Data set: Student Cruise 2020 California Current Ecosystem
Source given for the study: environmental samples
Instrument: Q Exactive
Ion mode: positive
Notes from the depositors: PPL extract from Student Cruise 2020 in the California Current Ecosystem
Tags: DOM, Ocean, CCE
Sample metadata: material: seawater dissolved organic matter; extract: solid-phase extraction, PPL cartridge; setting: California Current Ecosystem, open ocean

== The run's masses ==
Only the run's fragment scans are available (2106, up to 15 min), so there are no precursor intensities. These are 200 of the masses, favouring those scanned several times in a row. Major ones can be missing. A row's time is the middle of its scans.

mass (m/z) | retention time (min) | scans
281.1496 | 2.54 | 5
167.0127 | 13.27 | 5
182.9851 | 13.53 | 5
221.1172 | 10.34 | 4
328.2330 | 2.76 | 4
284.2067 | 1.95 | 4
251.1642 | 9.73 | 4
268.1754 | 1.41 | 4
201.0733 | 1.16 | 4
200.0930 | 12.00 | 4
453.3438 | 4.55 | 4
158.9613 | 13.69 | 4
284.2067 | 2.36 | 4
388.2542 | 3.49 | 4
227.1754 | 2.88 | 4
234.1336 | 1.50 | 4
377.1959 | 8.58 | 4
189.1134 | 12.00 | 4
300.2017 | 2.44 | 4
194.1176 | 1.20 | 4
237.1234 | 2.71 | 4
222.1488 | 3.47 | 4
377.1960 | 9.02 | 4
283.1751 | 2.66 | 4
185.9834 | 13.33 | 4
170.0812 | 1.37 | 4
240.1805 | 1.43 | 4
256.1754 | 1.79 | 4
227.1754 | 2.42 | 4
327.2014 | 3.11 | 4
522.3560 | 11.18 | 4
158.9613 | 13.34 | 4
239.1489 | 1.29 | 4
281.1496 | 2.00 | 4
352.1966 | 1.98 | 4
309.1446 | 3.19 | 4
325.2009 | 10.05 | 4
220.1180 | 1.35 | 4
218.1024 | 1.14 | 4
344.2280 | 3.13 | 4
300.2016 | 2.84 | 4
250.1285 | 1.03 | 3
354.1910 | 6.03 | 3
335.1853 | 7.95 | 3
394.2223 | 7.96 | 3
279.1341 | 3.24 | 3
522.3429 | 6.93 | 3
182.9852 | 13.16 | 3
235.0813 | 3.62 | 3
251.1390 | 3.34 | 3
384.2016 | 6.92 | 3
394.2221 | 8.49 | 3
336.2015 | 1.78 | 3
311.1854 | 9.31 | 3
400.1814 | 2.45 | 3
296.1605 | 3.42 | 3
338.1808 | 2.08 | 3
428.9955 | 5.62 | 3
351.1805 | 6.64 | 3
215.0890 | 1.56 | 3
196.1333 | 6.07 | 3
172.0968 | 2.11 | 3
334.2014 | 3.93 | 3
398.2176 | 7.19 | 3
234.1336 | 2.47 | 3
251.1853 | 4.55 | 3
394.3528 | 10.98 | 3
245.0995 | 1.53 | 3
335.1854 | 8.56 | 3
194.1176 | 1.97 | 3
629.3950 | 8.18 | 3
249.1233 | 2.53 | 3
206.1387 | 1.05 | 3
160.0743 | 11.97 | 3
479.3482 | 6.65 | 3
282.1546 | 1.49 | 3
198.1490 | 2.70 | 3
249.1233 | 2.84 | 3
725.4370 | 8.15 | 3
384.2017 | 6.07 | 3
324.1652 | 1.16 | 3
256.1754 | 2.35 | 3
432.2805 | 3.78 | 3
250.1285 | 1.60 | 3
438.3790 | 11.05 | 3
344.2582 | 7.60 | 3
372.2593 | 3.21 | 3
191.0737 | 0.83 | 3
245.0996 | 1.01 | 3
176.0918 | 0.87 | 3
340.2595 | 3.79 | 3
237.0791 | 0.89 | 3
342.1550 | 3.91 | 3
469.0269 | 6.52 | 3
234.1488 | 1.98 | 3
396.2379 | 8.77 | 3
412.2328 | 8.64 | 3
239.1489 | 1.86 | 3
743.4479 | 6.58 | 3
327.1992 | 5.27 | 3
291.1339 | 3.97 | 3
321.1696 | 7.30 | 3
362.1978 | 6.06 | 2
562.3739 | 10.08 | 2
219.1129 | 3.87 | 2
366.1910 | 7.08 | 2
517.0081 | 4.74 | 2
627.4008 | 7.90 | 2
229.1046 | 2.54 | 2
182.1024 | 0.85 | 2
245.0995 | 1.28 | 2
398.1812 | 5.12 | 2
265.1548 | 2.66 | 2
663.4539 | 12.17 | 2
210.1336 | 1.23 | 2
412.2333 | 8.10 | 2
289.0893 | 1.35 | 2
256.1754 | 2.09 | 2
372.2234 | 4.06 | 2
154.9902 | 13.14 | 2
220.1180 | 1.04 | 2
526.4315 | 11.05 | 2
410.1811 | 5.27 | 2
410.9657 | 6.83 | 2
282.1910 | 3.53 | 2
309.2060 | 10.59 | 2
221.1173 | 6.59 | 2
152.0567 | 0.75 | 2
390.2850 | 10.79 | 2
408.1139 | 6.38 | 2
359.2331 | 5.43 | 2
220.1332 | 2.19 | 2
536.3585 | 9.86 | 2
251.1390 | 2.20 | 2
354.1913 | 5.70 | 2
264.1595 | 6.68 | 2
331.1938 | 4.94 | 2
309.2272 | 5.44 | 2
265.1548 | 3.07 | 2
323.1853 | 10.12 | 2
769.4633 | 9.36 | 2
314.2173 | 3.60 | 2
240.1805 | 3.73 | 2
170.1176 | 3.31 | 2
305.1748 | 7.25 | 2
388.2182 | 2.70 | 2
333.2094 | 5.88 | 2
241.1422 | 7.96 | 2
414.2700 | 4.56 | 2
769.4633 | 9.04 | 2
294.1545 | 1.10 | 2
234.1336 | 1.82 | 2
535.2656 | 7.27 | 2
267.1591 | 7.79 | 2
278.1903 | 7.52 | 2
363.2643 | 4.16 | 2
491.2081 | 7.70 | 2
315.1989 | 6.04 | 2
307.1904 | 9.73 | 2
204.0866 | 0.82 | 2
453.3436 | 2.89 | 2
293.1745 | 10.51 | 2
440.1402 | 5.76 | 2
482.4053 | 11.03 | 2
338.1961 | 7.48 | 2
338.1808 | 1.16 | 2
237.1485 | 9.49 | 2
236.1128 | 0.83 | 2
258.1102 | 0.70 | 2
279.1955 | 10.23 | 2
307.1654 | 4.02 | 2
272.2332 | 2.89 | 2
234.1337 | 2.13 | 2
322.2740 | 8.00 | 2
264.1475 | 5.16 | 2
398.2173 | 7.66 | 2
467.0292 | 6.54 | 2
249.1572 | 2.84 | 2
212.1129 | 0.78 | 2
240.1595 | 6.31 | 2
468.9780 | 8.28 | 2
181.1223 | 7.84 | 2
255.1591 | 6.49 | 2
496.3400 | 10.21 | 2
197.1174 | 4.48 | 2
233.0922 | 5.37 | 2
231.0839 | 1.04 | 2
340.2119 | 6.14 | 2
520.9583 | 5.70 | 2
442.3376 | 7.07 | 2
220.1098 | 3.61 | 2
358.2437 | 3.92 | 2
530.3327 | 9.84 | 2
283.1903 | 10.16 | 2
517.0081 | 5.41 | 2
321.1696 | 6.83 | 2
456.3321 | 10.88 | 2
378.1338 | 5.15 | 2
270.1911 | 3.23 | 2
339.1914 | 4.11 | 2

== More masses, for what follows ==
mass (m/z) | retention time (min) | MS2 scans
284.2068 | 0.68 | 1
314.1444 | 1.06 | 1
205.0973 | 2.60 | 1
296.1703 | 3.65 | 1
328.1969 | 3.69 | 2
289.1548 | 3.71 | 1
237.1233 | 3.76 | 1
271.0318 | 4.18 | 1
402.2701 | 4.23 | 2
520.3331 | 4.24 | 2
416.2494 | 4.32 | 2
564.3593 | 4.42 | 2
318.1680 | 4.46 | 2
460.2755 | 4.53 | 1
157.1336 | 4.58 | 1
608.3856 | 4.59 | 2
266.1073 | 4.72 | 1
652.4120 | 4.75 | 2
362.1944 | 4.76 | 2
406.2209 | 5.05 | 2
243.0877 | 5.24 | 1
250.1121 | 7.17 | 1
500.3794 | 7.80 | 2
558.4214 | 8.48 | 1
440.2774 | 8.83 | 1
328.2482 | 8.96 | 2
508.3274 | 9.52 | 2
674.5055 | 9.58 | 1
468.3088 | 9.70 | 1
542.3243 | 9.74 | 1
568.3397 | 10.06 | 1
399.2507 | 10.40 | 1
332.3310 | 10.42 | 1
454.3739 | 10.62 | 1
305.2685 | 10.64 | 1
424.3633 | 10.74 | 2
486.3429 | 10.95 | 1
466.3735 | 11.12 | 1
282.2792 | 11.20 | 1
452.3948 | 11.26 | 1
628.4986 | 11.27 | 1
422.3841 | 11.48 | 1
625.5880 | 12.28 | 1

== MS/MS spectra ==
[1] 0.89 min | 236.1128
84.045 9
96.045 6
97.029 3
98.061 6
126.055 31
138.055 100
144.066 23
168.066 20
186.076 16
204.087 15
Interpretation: C9H17NO6, seen as [M+H]+. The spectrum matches Methyl 2-acetamido-2-deoxy-beta-D-glucopyranoside, COC1OC(CO)C(O)C(O)C1NC(C)=O (MSI level 2). (Organooxygen compounds).
Peak assignments: m/z 204.087 C8H14NO5+ HexNAc oxonium; m/z 186.076 C8H12NO4+; m/z 168.066 C8H10NO3+; m/z 144.066 C6H10NO3+ (C3H8O3 lost); m/z 138.055 C7H8NO2+; m/z 126.055 C6H8NO2+; m/z 96.045 C5H6NO+; m/z 84.045 C4H6NO+

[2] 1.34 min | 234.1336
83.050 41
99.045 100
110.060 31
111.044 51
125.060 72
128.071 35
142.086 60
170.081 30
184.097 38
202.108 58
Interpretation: Tentatively N-(4-hydroxy-2,5-dimethoxy-6-methyloxan-3-yl)acetamide, COC1OC(C)C(OC)C(O)C1NC(C)=O or a related isomer (C10H19NO5, [M+H]+). Class: Organooxygen compounds.
Peak assignments: m/z 202.108 C9H16NO4+ (CH4O lost); m/z 184.097 C9H14NO3+; m/z 170.081 C8H12NO3+; m/z 142.086 C7H12NO2+ (C3H8O3 lost); m/z 128.071 C6H10NO2+; m/z 125.060 C7H9O2+; m/z 111.044 C6H7O2+; m/z 110.060 C6H8NO+; m/z 99.045 C5H7O2+; m/z 83.050 C5H7O+

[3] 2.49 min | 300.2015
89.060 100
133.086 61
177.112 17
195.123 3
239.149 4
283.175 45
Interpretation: [M+NH4]+ of C12H26O7: Hexaethylene glycol, OCCOCCOCCOCCOCCOCCO. Class: Organooxygen compounds.
Peak assignments: m/z 283.175 C12H27O7+ (NH3 lost); m/z 89.060 C4H9O2+ (piece *CCOCCO)
Structure candidates for C12H26O7 [M+NH4]+, most likely first: Hexaethylene glycol, OCCOCCOCCOCCOCCOCCO, p=0.95; other, p=0.05

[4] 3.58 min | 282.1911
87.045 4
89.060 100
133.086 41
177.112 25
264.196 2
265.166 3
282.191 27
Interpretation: Likely 18-Crown-6, C1COCCOCCOCCOCCOCCO1 (C12H24O6, [M+NH4]+). Class: Organooxygen compounds.
Peak assignments: m/z 282.191 precursor; m/z 177.112 C8H17O4+; m/z 89.060 C4H9O2+; m/z 87.045 C4H7O2+
Structure candidates for C12H24O6 [M+NH4]+, most likely first: 18-Crown-6, C1COCCOCCOCCOCCOCCO1, p=0.79; other, p=0.21

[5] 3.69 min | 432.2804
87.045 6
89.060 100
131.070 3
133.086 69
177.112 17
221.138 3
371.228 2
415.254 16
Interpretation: Likely Nonaethylene glycol, OCCOCCOCCOCCOCCOCCOCCOCCOCCO (C18H38O10, [M+NH4]+). Class: Organooxygen compounds.
Peak assignments: m/z 415.254 C18H39O10+ (NH3 lost); m/z 177.112 C8H17O4+ (piece *CCOCCOCCOCCO); m/z 89.060 C4H9O2+ (piece *CCOCCO); m/z 87.045 C4H7O2+
Structure candidates for C18H38O10 [M+NH4]+, most likely first: Nonaethylene glycol, OCCOCCOCCOCCOCCOCCOCCOCCOCCO, p=0.88; other, p=0.12

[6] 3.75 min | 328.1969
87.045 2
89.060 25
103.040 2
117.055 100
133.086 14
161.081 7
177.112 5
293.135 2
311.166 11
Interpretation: Likely COC(=O)COCCOCCOCCOCCOCCO (C13H26O8, [M+NH4]+). Class: Carboxylic acids and derivatives.
Peak assignments: m/z 177.112 C8H17O4+ (piece *CCOCCOCCOCCO); m/z 161.081 C7H13O4+; m/z 117.055 C5H9O3+; m/z 89.060 C4H9O2+ (piece *CCOCCO)
Structure candidates for C13H26O8 [M+NH4]+, most likely first: COC(=O)COCCOCCOCCOCCOCCO, p=0.73; other, p=0.27

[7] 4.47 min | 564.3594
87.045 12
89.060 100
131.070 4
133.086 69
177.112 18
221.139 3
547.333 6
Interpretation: [M+NH4]+ of dodecaethylene glycol (C24H50O13); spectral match. OCCOCCOCCOCCOCCOCCOCCOCCOCCOCCOCCOCCO. Class: Organic oxygen compounds > Organooxygen compounds.
Peak assignments: m/z 547.333 C24H51O13+ (NH3 lost); m/z 221.139 C10H21O5+ (piece *CCOCCOCCOCCOCCO); m/z 177.112 C8H17O4+ (piece *CCOCCOCCOCCO); m/z 131.070 C6H11O3+; m/z 89.060 C4H9O2+ (piece *CCOCCO); m/z 87.045 C4H7O2+

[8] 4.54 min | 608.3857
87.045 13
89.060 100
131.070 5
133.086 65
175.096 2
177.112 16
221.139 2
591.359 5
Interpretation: Level 3: C26H54O14 | [M+NH4]+ | HO-PEG13-OH or isomer | OCCOCCOCCOCCOCCOCCOCCOCCOCCOCCOCCOCCOCCO.
Peak assignments: m/z 221.139 C10H21O5+; m/z 177.112 C8H17O4+; m/z 89.060 C4H9O2+; m/z 87.045 C4H7O2+

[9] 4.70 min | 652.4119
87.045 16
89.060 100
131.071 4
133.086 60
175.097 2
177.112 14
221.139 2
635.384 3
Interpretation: [M+NH4]+ of C28H58O15. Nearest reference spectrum HO-PEG14-OH, OCCOCCOCCOCCOCCOCCOCCOCCOCCOCCOCCOCCOCCOCCO; the fit is partial, so an isomer is as likely.
Peak assignments: m/z 221.139 C10H21O5+; m/z 177.112 C8H17O4+; m/z 175.097 C8H15O4+; m/z 131.071 C6H11O3+; m/z 89.060 C4H9O2+; m/z 87.045 C4H7O2+

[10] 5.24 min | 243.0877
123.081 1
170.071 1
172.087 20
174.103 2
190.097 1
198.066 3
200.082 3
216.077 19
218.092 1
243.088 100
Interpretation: Putatively lumichrome (C12H10N4O2, [M+H]+): c12cc(C)c(C)cc1nc1c(O)nc(O)nc1n2. Belongs to Organoheterocyclic compounds / Pteridines and derivatives.
Peak assignments: m/z 243.088 precursor; m/z 216.077 C11H10N3O2+ (HCN lost); m/z 200.082 C11H10N3O+ (HNCO lost); m/z 198.066 C11H8N3O+ (CH3NO lost); m/z 172.087 C10H10N3+ (C2HNO2 lost)

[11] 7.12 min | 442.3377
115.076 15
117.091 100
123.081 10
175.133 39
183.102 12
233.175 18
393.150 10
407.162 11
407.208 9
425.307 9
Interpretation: [M+NH4]+ of C21H44O8; probably PPG (7), CC(O)COC(C)COC(C)COC(C)COC(C)COC(C)COC(C)CO or a near isomer. Class: Organooxygen compounds. This scan alone may not settle the call.
Peak assignments: m/z 233.175 C12H25O4+; m/z 183.102 C10H15O3+; m/z 175.133 C9H19O3+; m/z 123.081 C8H11O+; m/z 117.091 C6H13O2+; m/z 115.076 C6H11O2+
Structure candidates for C21H44O8 [M+NH4]+, most likely first: PPG (7), CC(O)COC(C)COC(C)COC(C)COC(C)COC(C)COC(C)CO, p=0.15; other, p=0.85

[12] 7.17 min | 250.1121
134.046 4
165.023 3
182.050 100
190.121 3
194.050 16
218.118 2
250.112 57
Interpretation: [M+H]+ of C11H15N5S; best candidate, uncertain: N-(3-methylbut-2-enyl)-2-methylsulfanyl-7H-purin-6-amine, CSc1nc(NCC=C(C)C)c2[nH]cnc2n1.
Peak assignments: m/z 250.112 precursor; m/z 194.050 C7H8N5S+ (C4H8 lost); m/z 182.050 C6H8N5S+ (C5H8 lost); m/z 134.046 C5H4N5+
Structure candidates for C11H15N5S [M+H]+, most likely first: N-(3-methylbut-2-enyl)-2-methylsulfanyl-7H-purin-6-amine, CSc1nc(NCC=C(C)C)c2[nH]cnc2n1, p=0.60; other, p=0.40

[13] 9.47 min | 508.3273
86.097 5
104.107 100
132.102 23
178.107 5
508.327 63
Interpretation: [M+H]+ of C28H45NO7; probably CCC=CCC=CCC=CCC=CCC=CCC(=O)OCC(O)COC(OCC[N+](C)(C)C)C(=O)[O-] or a near isomer.
Peak assignments: m/z 508.327 precursor; m/z 178.107 C7H16NO4+; m/z 132.102 C6H14NO2+; m/z 104.107 C5H14NO+; m/z 86.097 C5H12N+

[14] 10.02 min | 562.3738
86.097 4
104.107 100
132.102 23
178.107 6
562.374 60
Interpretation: Tentatively LDGCC 22:6, CCC=CCC=CCC=CCC=CCC=CCC=CCCC(=O)OCC(O)COC(OCC[N+](C)(C)C)C(=O)[O-] or a related isomer (C32H51NO7, [M+H]+). Class: Glycerolipids.
Peak assignments: m/z 562.374 precursor; m/z 178.107 C7H16NO4+; m/z 132.102 C6H14NO2+; m/z 104.107 C5H14NO+; m/z 86.097 C5H12N+

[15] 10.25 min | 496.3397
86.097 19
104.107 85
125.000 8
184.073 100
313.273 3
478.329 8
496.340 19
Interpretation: [M+H]+ of LPC 16:0, C24H50NO7P (rule-based lipid annotation).
Peak assignments: m/z 496.340 precursor; m/z 478.329 C24H49NO6P+ (H2O lost); m/z 184.073 C5H15NO4P+; m/z 125.000 C2H6O4P+; m/z 104.107 C5H14NO+; m/z 86.097 C5H12N+

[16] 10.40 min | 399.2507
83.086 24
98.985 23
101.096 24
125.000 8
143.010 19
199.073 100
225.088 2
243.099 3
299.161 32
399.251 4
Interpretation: [M+H]+ of C18H39O7P: Tri(butoxyethyl)phosphate, CCCCOCCOP(=O)(OCCOCCCC)OCCOCCCC. Class: Organic phosphoric acids and derivatives.
Peak assignments: m/z 399.251 precursor; m/z 199.073 C6H16O5P+; m/z 143.010 C2H8O5P+; m/z 125.000 C2H6O4P+; m/z 101.096 C6H13O+ (piece *CCOCCCC); m/z 98.985 H4O4P+; m/z 83.086 C6H11+
Structure candidates for C18H39O7P [M+H]+, most likely first: Tri(butoxyethyl)phosphate, CCCCOCCOP(=O)(OCCOCCCC)OCCOCCCC, p=0.90; other, p=0.10

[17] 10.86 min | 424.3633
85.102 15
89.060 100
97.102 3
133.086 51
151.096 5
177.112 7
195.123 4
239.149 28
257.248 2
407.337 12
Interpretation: Tentatively Laureth-5, CCCCCCCCCCCCOCCOCCOCCOCCOCCO or a related isomer (C22H46O6, [M+NH4]+). Class: Organooxygen compounds.
Peak assignments: m/z 407.337 C22H47O6+ (NH3 lost); m/z 239.149 C10H23O6+; m/z 151.096 C6H15O4+; m/z 85.102 C6H13+

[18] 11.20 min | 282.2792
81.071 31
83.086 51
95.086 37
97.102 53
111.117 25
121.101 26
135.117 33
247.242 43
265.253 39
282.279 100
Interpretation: Tentatively the lipid FA 18:1 amide (C18H35NO, [M+H]+).
Peak assignments: m/z 282.279 precursor; m/z 265.253 C18H33O+ (NH3 lost); m/z 247.242 C18H31+ (H2O + NH3 lost); m/z 135.117 C10H15+; m/z 121.101 C9H13+; m/z 111.117 C8H15+; m/z 97.102 C7H13+; m/z 95.086 C7H11+; m/z 83.086 C6H11+; m/z 81.071 C6H9+

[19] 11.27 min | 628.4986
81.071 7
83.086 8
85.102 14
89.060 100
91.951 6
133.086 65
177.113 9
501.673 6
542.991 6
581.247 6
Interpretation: Tentatively CCCCCCCCCCCCCCOCCOCCOCCOCCOCCOCCOCCOCCOCCO or a related isomer (C32H66O10, [M+NH4]+). Class: Organooxygen compounds.
Peak assignments: m/z 177.113 C8H17O4+; m/z 89.060 C4H9O2+; m/z 85.102 C6H13+; m/z 83.086 C6H11+; m/z 81.071 C6H9+

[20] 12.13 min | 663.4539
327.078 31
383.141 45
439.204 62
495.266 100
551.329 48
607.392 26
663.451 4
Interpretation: Likely Tris(2,4-di-tert-butylphenyl)phosphate, CC(C)(C)c1ccc(OP(=O)(Oc2ccc(C(C)(C)C)cc2C(C)(C)C)Oc2ccc(C(C)(C)C)cc2C(C)(C)C)c(C(C)(C)C)c1 (C42H63O4P, [M+H]+). Class: Organic phosphoric acids and derivatives.
Peak assignments: m/z 663.451 precursor; m/z 607.392 C38H56O4P+ (C4H8 lost); m/z 551.329 C34H48O4P+; m/z 495.266 C30H40O4P+; m/z 439.204 C26H32O4P+; m/z 383.141 C22H24O4P+; m/z 327.078 C18H16O4P+
Structure candidates for C42H63O4P [M+H]+, most likely first: Tris(2,4-di-tert-butylphenyl)phosphate, CC(C)(C)c1ccc(OP(=O)(Oc2ccc(C(C)(C)C)cc2C(C)(C)C)Oc2ccc(C(C)(C)C)cc2C(C)(C)C)c(C(C)(C)C)c1, p=0.76; tris(3,5-ditert-butylphenyl) phosphate, CC(C)(C)c1cc(OP(=O)(Oc2cc(C(C)(C)C)cc(C(C)(C)C)c2)Oc2cc(C(C)(C)C)cc(C(C)(C)C)c2)cc(C(C)(C)C)c1, p=0.04; other, p=0.20

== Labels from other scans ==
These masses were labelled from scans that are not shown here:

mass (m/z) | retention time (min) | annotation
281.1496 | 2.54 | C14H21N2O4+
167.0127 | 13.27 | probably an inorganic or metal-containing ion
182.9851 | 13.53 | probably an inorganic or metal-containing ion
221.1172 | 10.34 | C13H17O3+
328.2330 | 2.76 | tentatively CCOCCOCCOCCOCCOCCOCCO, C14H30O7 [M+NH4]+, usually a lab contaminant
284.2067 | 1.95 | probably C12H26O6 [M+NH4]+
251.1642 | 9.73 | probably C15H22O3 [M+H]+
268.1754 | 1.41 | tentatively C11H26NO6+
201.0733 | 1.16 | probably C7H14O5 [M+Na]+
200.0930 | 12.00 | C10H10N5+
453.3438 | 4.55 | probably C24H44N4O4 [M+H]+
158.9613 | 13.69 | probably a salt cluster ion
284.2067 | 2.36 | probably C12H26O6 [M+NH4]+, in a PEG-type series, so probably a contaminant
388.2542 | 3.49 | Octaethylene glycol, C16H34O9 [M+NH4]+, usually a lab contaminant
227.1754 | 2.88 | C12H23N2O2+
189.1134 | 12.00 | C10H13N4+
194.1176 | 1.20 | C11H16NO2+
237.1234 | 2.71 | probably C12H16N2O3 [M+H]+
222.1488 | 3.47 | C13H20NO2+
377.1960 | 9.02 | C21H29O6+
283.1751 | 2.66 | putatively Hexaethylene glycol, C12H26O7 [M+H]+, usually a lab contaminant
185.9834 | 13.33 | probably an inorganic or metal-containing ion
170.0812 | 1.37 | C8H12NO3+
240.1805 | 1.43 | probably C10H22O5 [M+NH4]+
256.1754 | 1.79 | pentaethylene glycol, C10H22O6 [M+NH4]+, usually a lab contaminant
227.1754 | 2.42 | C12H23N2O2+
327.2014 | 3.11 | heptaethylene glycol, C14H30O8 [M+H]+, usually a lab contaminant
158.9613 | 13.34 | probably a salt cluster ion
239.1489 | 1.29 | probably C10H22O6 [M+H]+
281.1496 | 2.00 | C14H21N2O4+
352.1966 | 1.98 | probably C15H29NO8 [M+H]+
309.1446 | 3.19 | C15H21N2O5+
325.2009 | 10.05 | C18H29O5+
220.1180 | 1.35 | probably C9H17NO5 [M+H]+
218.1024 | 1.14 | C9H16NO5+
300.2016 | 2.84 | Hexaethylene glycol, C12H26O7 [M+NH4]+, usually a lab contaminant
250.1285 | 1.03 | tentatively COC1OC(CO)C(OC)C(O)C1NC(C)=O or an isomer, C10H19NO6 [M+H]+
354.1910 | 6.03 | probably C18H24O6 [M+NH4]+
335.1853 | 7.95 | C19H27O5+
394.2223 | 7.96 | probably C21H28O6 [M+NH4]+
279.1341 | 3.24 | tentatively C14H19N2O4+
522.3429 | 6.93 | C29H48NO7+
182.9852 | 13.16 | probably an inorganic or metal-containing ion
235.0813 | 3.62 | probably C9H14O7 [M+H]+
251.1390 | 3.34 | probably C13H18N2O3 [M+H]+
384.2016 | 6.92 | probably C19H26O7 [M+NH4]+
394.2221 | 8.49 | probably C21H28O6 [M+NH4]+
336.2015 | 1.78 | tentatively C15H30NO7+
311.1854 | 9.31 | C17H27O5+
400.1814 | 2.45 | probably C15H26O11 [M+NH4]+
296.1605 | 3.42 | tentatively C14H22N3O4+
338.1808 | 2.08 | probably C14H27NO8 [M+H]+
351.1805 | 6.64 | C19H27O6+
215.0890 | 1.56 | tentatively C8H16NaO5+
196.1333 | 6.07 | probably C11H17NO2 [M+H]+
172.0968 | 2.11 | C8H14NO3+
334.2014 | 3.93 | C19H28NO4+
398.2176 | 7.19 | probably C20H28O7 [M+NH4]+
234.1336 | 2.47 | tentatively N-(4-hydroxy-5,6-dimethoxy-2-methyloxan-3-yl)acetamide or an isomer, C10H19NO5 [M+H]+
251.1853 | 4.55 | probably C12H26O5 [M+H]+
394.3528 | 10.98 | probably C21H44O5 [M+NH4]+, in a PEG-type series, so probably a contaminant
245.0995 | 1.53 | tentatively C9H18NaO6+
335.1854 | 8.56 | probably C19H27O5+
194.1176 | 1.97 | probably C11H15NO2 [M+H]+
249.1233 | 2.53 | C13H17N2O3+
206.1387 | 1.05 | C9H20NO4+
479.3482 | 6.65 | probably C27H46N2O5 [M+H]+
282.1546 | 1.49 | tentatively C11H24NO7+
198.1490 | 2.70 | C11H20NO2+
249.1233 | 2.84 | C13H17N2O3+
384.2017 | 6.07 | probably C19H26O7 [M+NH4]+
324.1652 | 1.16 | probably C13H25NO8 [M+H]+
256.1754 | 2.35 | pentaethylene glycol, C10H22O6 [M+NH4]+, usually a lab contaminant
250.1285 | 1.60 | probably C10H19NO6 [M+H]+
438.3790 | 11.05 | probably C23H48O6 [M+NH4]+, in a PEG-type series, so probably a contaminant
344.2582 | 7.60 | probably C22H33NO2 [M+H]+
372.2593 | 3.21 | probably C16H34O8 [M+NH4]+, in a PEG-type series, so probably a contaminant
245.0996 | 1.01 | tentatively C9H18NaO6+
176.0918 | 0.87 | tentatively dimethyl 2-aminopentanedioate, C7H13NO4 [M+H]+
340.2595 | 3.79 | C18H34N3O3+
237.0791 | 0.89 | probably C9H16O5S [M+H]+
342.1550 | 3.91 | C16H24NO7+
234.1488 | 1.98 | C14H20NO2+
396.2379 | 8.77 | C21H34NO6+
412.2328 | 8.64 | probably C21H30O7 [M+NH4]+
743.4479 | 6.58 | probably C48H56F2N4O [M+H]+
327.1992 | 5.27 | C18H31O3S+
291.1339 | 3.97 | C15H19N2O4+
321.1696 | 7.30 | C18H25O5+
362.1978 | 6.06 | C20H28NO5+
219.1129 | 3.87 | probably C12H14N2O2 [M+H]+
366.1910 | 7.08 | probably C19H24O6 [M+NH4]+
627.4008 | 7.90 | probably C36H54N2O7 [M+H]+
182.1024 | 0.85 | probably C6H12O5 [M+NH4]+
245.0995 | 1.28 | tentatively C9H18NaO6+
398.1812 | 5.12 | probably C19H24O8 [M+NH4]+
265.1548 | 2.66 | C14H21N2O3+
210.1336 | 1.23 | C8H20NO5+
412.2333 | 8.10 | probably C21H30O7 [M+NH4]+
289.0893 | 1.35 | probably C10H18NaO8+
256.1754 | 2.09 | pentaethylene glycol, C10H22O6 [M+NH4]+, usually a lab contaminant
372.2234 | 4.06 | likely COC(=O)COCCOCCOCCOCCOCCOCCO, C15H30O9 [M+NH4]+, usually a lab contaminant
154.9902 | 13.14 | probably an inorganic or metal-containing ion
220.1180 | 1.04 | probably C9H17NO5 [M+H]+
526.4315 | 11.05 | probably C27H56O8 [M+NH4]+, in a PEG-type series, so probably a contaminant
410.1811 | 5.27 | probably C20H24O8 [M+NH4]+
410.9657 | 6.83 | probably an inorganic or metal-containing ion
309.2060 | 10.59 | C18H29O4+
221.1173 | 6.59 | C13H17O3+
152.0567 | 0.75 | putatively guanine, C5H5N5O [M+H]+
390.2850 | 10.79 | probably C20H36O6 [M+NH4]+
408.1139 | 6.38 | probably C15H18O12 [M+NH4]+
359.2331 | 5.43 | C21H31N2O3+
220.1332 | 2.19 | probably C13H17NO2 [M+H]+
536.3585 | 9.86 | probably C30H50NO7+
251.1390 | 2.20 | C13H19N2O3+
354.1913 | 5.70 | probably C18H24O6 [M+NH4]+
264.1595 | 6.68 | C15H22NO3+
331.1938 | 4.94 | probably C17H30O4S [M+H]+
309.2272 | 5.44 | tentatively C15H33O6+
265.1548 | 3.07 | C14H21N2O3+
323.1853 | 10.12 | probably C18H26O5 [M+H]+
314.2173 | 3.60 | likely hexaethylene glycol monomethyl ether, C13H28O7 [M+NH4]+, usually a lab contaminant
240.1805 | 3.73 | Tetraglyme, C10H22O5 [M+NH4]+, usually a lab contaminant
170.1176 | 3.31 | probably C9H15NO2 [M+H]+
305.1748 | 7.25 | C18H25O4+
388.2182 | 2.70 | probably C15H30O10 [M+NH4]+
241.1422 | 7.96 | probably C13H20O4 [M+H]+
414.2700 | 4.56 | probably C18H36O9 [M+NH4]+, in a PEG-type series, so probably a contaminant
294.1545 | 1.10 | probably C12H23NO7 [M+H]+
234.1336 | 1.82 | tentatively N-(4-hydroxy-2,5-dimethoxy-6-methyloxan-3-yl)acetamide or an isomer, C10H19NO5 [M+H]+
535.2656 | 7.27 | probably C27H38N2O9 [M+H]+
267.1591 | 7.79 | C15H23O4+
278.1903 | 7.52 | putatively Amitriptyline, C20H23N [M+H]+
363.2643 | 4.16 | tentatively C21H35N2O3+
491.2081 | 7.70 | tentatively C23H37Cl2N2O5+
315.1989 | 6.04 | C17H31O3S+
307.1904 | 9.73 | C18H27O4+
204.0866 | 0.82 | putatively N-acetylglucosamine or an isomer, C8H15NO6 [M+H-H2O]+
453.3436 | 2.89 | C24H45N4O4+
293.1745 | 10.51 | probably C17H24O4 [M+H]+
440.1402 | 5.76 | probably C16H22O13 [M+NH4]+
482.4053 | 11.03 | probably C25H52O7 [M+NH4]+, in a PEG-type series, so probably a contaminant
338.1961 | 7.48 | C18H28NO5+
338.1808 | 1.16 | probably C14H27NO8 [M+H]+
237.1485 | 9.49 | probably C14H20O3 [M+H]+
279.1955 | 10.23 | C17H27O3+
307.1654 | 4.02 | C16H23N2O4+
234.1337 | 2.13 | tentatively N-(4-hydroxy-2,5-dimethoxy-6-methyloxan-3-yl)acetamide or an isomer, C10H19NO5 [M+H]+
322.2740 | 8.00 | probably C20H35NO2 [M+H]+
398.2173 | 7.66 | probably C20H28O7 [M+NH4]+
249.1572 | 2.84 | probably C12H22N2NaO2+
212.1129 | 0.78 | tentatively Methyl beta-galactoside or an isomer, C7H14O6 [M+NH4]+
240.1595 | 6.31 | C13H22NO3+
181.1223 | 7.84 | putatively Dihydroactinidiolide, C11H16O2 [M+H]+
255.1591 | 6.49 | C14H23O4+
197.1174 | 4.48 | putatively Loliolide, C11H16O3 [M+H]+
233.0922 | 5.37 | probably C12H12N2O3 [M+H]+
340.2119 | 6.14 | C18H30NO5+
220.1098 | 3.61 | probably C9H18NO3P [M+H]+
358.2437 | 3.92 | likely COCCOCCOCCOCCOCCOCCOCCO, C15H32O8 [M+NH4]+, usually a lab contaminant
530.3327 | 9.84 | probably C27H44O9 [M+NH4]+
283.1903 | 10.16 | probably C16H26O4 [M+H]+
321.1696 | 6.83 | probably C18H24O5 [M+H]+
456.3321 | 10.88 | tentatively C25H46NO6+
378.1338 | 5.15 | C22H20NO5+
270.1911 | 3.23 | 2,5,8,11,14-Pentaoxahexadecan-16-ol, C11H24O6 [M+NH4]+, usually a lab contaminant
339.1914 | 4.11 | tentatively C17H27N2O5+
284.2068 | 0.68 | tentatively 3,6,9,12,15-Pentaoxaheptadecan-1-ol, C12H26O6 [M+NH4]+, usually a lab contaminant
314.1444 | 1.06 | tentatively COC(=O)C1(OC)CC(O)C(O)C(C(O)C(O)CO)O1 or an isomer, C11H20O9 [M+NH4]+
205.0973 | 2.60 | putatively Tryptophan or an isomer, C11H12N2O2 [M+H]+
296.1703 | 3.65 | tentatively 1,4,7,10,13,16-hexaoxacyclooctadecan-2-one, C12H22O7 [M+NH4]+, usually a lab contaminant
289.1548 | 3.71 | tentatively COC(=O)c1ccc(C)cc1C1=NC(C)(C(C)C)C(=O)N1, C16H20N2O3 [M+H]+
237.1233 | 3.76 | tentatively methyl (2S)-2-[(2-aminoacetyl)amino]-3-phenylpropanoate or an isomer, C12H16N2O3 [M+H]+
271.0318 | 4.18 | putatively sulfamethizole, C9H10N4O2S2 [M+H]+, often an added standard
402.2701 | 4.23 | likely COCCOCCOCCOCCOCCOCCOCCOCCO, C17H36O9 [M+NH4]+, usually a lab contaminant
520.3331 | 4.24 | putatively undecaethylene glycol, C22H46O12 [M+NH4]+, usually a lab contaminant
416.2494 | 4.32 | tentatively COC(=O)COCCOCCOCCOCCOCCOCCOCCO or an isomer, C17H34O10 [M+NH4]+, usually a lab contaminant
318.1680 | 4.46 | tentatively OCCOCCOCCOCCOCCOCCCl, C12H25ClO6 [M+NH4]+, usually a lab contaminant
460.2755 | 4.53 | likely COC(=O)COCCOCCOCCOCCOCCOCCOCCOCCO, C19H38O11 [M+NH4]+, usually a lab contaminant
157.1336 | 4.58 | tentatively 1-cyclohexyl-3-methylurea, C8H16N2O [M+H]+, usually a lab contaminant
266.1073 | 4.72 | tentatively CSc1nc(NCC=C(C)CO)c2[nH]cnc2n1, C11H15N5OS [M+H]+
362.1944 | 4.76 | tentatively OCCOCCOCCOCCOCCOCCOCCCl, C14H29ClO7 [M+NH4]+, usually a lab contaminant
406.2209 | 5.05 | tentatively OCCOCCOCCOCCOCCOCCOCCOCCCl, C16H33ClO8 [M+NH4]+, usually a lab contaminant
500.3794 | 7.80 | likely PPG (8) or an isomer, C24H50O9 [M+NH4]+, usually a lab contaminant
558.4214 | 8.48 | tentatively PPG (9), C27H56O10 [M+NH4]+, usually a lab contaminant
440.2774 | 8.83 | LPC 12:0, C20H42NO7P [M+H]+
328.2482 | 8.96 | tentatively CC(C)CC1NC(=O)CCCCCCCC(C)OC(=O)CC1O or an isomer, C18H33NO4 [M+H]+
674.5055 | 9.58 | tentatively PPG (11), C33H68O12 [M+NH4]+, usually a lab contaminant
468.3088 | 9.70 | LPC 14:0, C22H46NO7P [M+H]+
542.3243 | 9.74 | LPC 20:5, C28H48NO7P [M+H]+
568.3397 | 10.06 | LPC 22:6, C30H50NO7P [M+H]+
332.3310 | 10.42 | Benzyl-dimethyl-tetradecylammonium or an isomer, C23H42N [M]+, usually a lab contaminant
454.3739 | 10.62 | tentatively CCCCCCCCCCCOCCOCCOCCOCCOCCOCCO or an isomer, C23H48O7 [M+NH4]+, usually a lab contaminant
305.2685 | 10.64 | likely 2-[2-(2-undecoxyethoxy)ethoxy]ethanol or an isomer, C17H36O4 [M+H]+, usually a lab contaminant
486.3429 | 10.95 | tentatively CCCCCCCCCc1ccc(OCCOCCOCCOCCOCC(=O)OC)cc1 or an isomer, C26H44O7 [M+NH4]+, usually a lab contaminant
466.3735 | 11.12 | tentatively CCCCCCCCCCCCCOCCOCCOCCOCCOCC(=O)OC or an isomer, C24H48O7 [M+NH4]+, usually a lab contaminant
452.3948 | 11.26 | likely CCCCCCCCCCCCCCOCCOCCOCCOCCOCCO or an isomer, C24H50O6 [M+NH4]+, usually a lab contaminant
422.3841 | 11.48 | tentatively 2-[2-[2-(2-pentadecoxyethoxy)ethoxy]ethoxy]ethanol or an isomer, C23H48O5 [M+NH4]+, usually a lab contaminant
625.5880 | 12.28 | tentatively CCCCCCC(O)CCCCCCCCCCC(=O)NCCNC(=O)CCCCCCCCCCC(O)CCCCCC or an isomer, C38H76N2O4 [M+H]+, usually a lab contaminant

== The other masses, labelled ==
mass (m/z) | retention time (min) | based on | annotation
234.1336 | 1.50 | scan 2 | tentatively N-(4-hydroxy-2,5-dimethoxy-6-methyloxan-3-yl)acetamide or an isomer, C10H19NO5 [M+H]+
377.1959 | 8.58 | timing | probably [M+H-H2O]+ of the molecule that gives 412.2328 (C21H30O7)
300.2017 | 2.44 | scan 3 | Hexaethylene glycol, C12H26O7 [M+NH4]+, usually a lab contaminant
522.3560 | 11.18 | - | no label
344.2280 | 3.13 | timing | probably [M+NH4]+ of the molecule that gives 327.2014 (heptaethylene glycol), usually a lab contaminant
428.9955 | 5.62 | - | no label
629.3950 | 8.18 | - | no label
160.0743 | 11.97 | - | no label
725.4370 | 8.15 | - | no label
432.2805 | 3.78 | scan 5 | likely Nonaethylene glycol, C18H38O10 [M+NH4]+, usually a lab contaminant
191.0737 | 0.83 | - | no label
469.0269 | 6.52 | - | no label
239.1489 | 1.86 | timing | probably [M+H]+ of the molecule that gives 256.1754 (pentaethylene glycol), usually a lab contaminant
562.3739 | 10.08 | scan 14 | tentatively LDGCC 22:6 or an isomer, C32H51NO7 [M+H]+
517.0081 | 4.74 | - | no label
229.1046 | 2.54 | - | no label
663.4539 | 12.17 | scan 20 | likely Tris(2,4-di-tert-butylphenyl)phosphate, C42H63O4P [M+H]+, usually a lab contaminant
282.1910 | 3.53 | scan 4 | likely 18-Crown-6, C12H24O6 [M+NH4]+, usually a lab contaminant
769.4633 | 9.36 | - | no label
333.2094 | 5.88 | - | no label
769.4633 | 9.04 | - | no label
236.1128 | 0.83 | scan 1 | putatively Methyl 2-acetamido-2-deoxy-beta-D-glucopyranoside, C9H17NO6 [M+H]+
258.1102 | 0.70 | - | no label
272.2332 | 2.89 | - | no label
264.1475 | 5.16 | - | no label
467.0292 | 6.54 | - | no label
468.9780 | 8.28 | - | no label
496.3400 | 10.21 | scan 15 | LPC 16:0, C24H50NO7P [M+H]+
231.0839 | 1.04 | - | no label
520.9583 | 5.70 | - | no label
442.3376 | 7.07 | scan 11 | likely PPG (7) or an isomer, C21H44O8 [M+NH4]+, usually a lab contaminant
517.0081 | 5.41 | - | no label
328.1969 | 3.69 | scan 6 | likely COC(=O)COCCOCCOCCOCCOCCO, C13H26O8 [M+NH4]+, usually a lab contaminant
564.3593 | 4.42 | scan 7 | putatively dodecaethylene glycol, C24H50O13 [M+NH4]+, usually a lab contaminant
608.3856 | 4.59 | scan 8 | tentatively HO-PEG13-OH or an isomer, C26H54O14 [M+NH4]+, usually a lab contaminant
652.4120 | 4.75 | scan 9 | tentatively HO-PEG14-OH or an isomer, C28H58O15 [M+NH4]+, usually a lab contaminant
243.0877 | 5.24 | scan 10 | putatively lumichrome, C12H10N4O2 [M+H]+
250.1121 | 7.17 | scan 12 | tentatively N-(3-methylbut-2-enyl)-2-methylsulfanyl-7H-purin-6-amine, C11H15N5S [M+H]+
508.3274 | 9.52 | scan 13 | likely CCC=CCC=CCC=CCC=CCC=CCC(=O)OCC(O)COC(OCC[N+](C)(C)C)C(=O)[O-] or an isomer, C28H45NO7 [M+H]+
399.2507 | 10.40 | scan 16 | Tri(butoxyethyl)phosphate, C18H39O7P [M+H]+, usually a lab contaminant
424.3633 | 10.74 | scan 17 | tentatively Laureth-5 or an isomer, C22H46O6 [M+NH4]+, usually a lab contaminant
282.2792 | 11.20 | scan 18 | tentatively FA 18:1 amide, C18H35NO [M+H]+, usually a lab contaminant
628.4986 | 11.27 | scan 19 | tentatively CCCCCCCCCCCCCCOCCOCCOCCOCCOCCOCCOCCOCCOCCO or an isomer, C32H66O10 [M+NH4]+, usually a lab contaminant

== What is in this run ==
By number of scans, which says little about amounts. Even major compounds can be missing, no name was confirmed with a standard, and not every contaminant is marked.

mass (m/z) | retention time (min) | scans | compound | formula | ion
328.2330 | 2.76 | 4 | tentatively CCOCCOCCOCCOCCOCCOCCO, usually a lab contaminant | C14H30O7 | [M+NH4]+
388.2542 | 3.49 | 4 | Octaethylene glycol, usually a lab contaminant | C16H34O9 | [M+NH4]+
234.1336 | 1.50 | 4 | tentatively N-(4-hydroxy-2,5-dimethoxy-6-methyloxan-3-yl)acetamide or an isomer | C10H19NO5 | [M+H]+
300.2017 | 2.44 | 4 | Hexaethylene glycol, usually a lab contaminant | C12H26O7 | [M+NH4]+
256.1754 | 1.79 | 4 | pentaethylene glycol, usually a lab contaminant | C10H22O6 | [M+NH4]+
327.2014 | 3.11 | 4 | heptaethylene glycol, usually a lab contaminant | C14H30O8 | [M+H]+
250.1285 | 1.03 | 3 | tentatively COC1OC(CO)C(OC)C(O)C1NC(C)=O or an isomer | C10H19NO6 | [M+H]+
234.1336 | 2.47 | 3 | tentatively N-(4-hydroxy-5,6-dimethoxy-2-methyloxan-3-yl)acetamide or an isomer | C10H19NO5 | [M+H]+
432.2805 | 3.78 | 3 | likely Nonaethylene glycol, usually a lab contaminant | C18H38O10 | [M+NH4]+
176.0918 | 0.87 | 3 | tentatively dimethyl 2-aminopentanedioate | C7H13NO4 | [M+H]+
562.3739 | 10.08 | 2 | tentatively LDGCC 22:6 or an isomer | C32H51NO7 | [M+H]+
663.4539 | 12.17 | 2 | likely Tris(2,4-di-tert-butylphenyl)phosphate, usually a lab contaminant | C42H63O4P | [M+H]+
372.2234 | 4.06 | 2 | likely COC(=O)COCCOCCOCCOCCOCCOCCO, usually a lab contaminant | C15H30O9 | [M+NH4]+
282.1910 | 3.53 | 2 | likely 18-Crown-6, usually a lab contaminant | C12H24O6 | [M+NH4]+
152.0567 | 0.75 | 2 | putatively guanine | C5H5N5O | [M+H]+
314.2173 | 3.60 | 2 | likely hexaethylene glycol monomethyl ether, usually a lab contaminant | C13H28O7 | [M+NH4]+
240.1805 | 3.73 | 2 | Tetraglyme, usually a lab contaminant | C10H22O5 | [M+NH4]+
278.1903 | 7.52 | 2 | putatively Amitriptyline | C20H23N | [M+H]+
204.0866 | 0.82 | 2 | putatively N-acetylglucosamine or an isomer | C8H15NO6 | [M+H-H2O]+
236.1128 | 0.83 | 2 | putatively Methyl 2-acetamido-2-deoxy-beta-D-glucopyranoside | C9H17NO6 | [M+H]+
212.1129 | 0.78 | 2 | tentatively Methyl beta-galactoside or an isomer | C7H14O6 | [M+NH4]+
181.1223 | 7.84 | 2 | putatively Dihydroactinidiolide | C11H16O2 | [M+H]+
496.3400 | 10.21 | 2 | LPC 16:0 | C24H50NO7P | [M+H]+
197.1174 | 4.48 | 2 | putatively Loliolide | C11H16O3 | [M+H]+
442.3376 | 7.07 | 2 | likely PPG (7) or an isomer, usually a lab contaminant | C21H44O8 | [M+NH4]+
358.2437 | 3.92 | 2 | likely COCCOCCOCCOCCOCCOCCOCCO, usually a lab contaminant | C15H32O8 | [M+NH4]+
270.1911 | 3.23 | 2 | 2,5,8,11,14-Pentaoxahexadecan-16-ol, usually a lab contaminant | C11H24O6 | [M+NH4]+
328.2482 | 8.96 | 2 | tentatively CC(C)CC1NC(=O)CCCCCCCC(C)OC(=O)CC1O or an isomer | C18H33NO4 | [M+H]+
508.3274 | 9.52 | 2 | likely CCC=CCC=CCC=CCC=CCC=CCC(=O)OCC(O)COC(OCC[N+](C)(C)C)C(=O)[O-] or an isomer | C28H45NO7 | [M+H]+
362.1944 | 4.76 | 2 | tentatively OCCOCCOCCOCCOCCOCCOCCCl, usually a lab contaminant | C14H29ClO7 | [M+NH4]+
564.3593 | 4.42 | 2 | putatively dodecaethylene glycol, usually a lab contaminant | C24H50O13 | [M+NH4]+
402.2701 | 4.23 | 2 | likely COCCOCCOCCOCCOCCOCCOCCOCCO, usually a lab contaminant | C17H36O9 | [M+NH4]+
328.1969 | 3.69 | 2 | likely COC(=O)COCCOCCOCCOCCOCCO, usually a lab contaminant | C13H26O8 | [M+NH4]+
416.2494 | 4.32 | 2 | tentatively COC(=O)COCCOCCOCCOCCOCCOCCOCCO or an isomer, usually a lab contaminant | C17H34O10 | [M+NH4]+
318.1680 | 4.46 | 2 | tentatively OCCOCCOCCOCCOCCOCCCl, usually a lab contaminant | C12H25ClO6 | [M+NH4]+
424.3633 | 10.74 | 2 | tentatively Laureth-5 or an isomer, usually a lab contaminant | C22H46O6 | [M+NH4]+
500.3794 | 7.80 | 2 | likely PPG (8) or an isomer, usually a lab contaminant | C24H50O9 | [M+NH4]+
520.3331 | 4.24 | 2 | putatively undecaethylene glycol, usually a lab contaminant | C22H46O12 | [M+NH4]+
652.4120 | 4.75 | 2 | tentatively HO-PEG14-OH or an isomer, usually a lab contaminant | C28H58O15 | [M+NH4]+
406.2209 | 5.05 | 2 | tentatively OCCOCCOCCOCCOCCOCCOCCOCCCl, usually a lab contaminant | C16H33ClO8 | [M+NH4]+
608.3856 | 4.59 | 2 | tentatively HO-PEG13-OH or an isomer, usually a lab contaminant | C26H54O14 | [M+NH4]+
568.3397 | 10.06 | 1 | LPC 22:6 | C30H50NO7P | [M+H]+
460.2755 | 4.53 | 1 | likely COC(=O)COCCOCCOCCOCCOCCOCCOCCOCCO, usually a lab contaminant | C19H38O11 | [M+NH4]+
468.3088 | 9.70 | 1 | LPC 14:0 | C22H46NO7P | [M+H]+
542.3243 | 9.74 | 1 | LPC 20:5 | C28H48NO7P | [M+H]+
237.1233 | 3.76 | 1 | tentatively methyl (2S)-2-[(2-aminoacetyl)amino]-3-phenylpropanoate or an isomer | C12H16N2O3 | [M+H]+
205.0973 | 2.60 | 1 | putatively Tryptophan or an isomer | C11H12N2O2 | [M+H]+
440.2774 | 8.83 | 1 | LPC 12:0 | C20H42NO7P | [M+H]+
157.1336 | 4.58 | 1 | tentatively 1-cyclohexyl-3-methylurea, usually a lab contaminant | C8H16N2O | [M+H]+
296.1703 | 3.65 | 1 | tentatively 1,4,7,10,13,16-hexaoxacyclooctadecan-2-one, usually a lab contaminant | C12H22O7 | [M+NH4]+
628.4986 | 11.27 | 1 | tentatively CCCCCCCCCCCCCCOCCOCCOCCOCCOCCOCCOCCOCCOCCO or an isomer, usually a lab contaminant | C32H66O10 | [M+NH4]+
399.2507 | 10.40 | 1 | Tri(butoxyethyl)phosphate, usually a lab contaminant | C18H39O7P | [M+H]+
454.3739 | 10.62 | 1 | tentatively CCCCCCCCCCCOCCOCCOCCOCCOCCOCCO or an isomer, usually a lab contaminant | C23H48O7 | [M+NH4]+
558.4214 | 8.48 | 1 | tentatively PPG (9), usually a lab contaminant | C27H56O10 | [M+NH4]+
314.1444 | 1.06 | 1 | tentatively COC(=O)C1(OC)CC(O)C(O)C(C(O)C(O)CO)O1 or an isomer | C11H20O9 | [M+NH4]+
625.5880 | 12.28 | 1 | tentatively CCCCCCC(O)CCCCCCCCCCC(=O)NCCNC(=O)CCCCCCCCCCC(O)CCCCCC or an isomer, usually a lab contaminant | C38H76N2O4 | [M+H]+
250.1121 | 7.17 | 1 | tentatively N-(3-methylbut-2-enyl)-2-methylsulfanyl-7H-purin-6-amine | C11H15N5S | [M+H]+
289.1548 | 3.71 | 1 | tentatively COC(=O)c1ccc(C)cc1C1=NC(C)(C(C)C)C(=O)N1 | C16H20N2O3 | [M+H]+
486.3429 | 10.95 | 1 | tentatively CCCCCCCCCc1ccc(OCCOCCOCCOCCOCC(=O)OC)cc1 or an isomer, usually a lab contaminant | C26H44O7 | [M+NH4]+
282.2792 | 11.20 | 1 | tentatively FA 18:1 amide, usually a lab contaminant | C18H35NO | [M+H]+
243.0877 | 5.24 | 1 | putatively lumichrome | C12H10N4O2 | [M+H]+
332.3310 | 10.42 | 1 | Benzyl-dimethyl-tetradecylammonium or an isomer, usually a lab contaminant | C23H42N | [M]+
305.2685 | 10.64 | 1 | likely 2-[2-(2-undecoxyethoxy)ethoxy]ethanol or an isomer, usually a lab contaminant | C17H36O4 | [M+H]+
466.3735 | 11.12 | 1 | tentatively CCCCCCCCCCCCCOCCOCCOCCOCCOCC(=O)OC or an isomer, usually a lab contaminant | C24H48O7 | [M+NH4]+
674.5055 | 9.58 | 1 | tentatively PPG (11), usually a lab contaminant | C33H68O12 | [M+NH4]+
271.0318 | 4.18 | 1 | putatively sulfamethizole, often an added standard | C9H10N4O2S2 | [M+H]+
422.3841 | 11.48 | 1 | tentatively 2-[2-[2-(2-pentadecoxyethoxy)ethoxy]ethoxy]ethanol or an isomer, usually a lab contaminant | C23H48O5 | [M+NH4]+
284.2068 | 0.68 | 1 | tentatively 3,6,9,12,15-Pentaoxaheptadecan-1-ol, usually a lab contaminant | C12H26O6 | [M+NH4]+
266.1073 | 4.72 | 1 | tentatively CSc1nc(NCC=C(C)CO)c2[nH]cnc2n1 | C11H15N5OS | [M+H]+
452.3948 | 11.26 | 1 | likely CCCCCCCCCCCCCCOCCOCCOCCOCCOCCO or an isomer, usually a lab contaminant | C24H50O6 | [M+NH4]+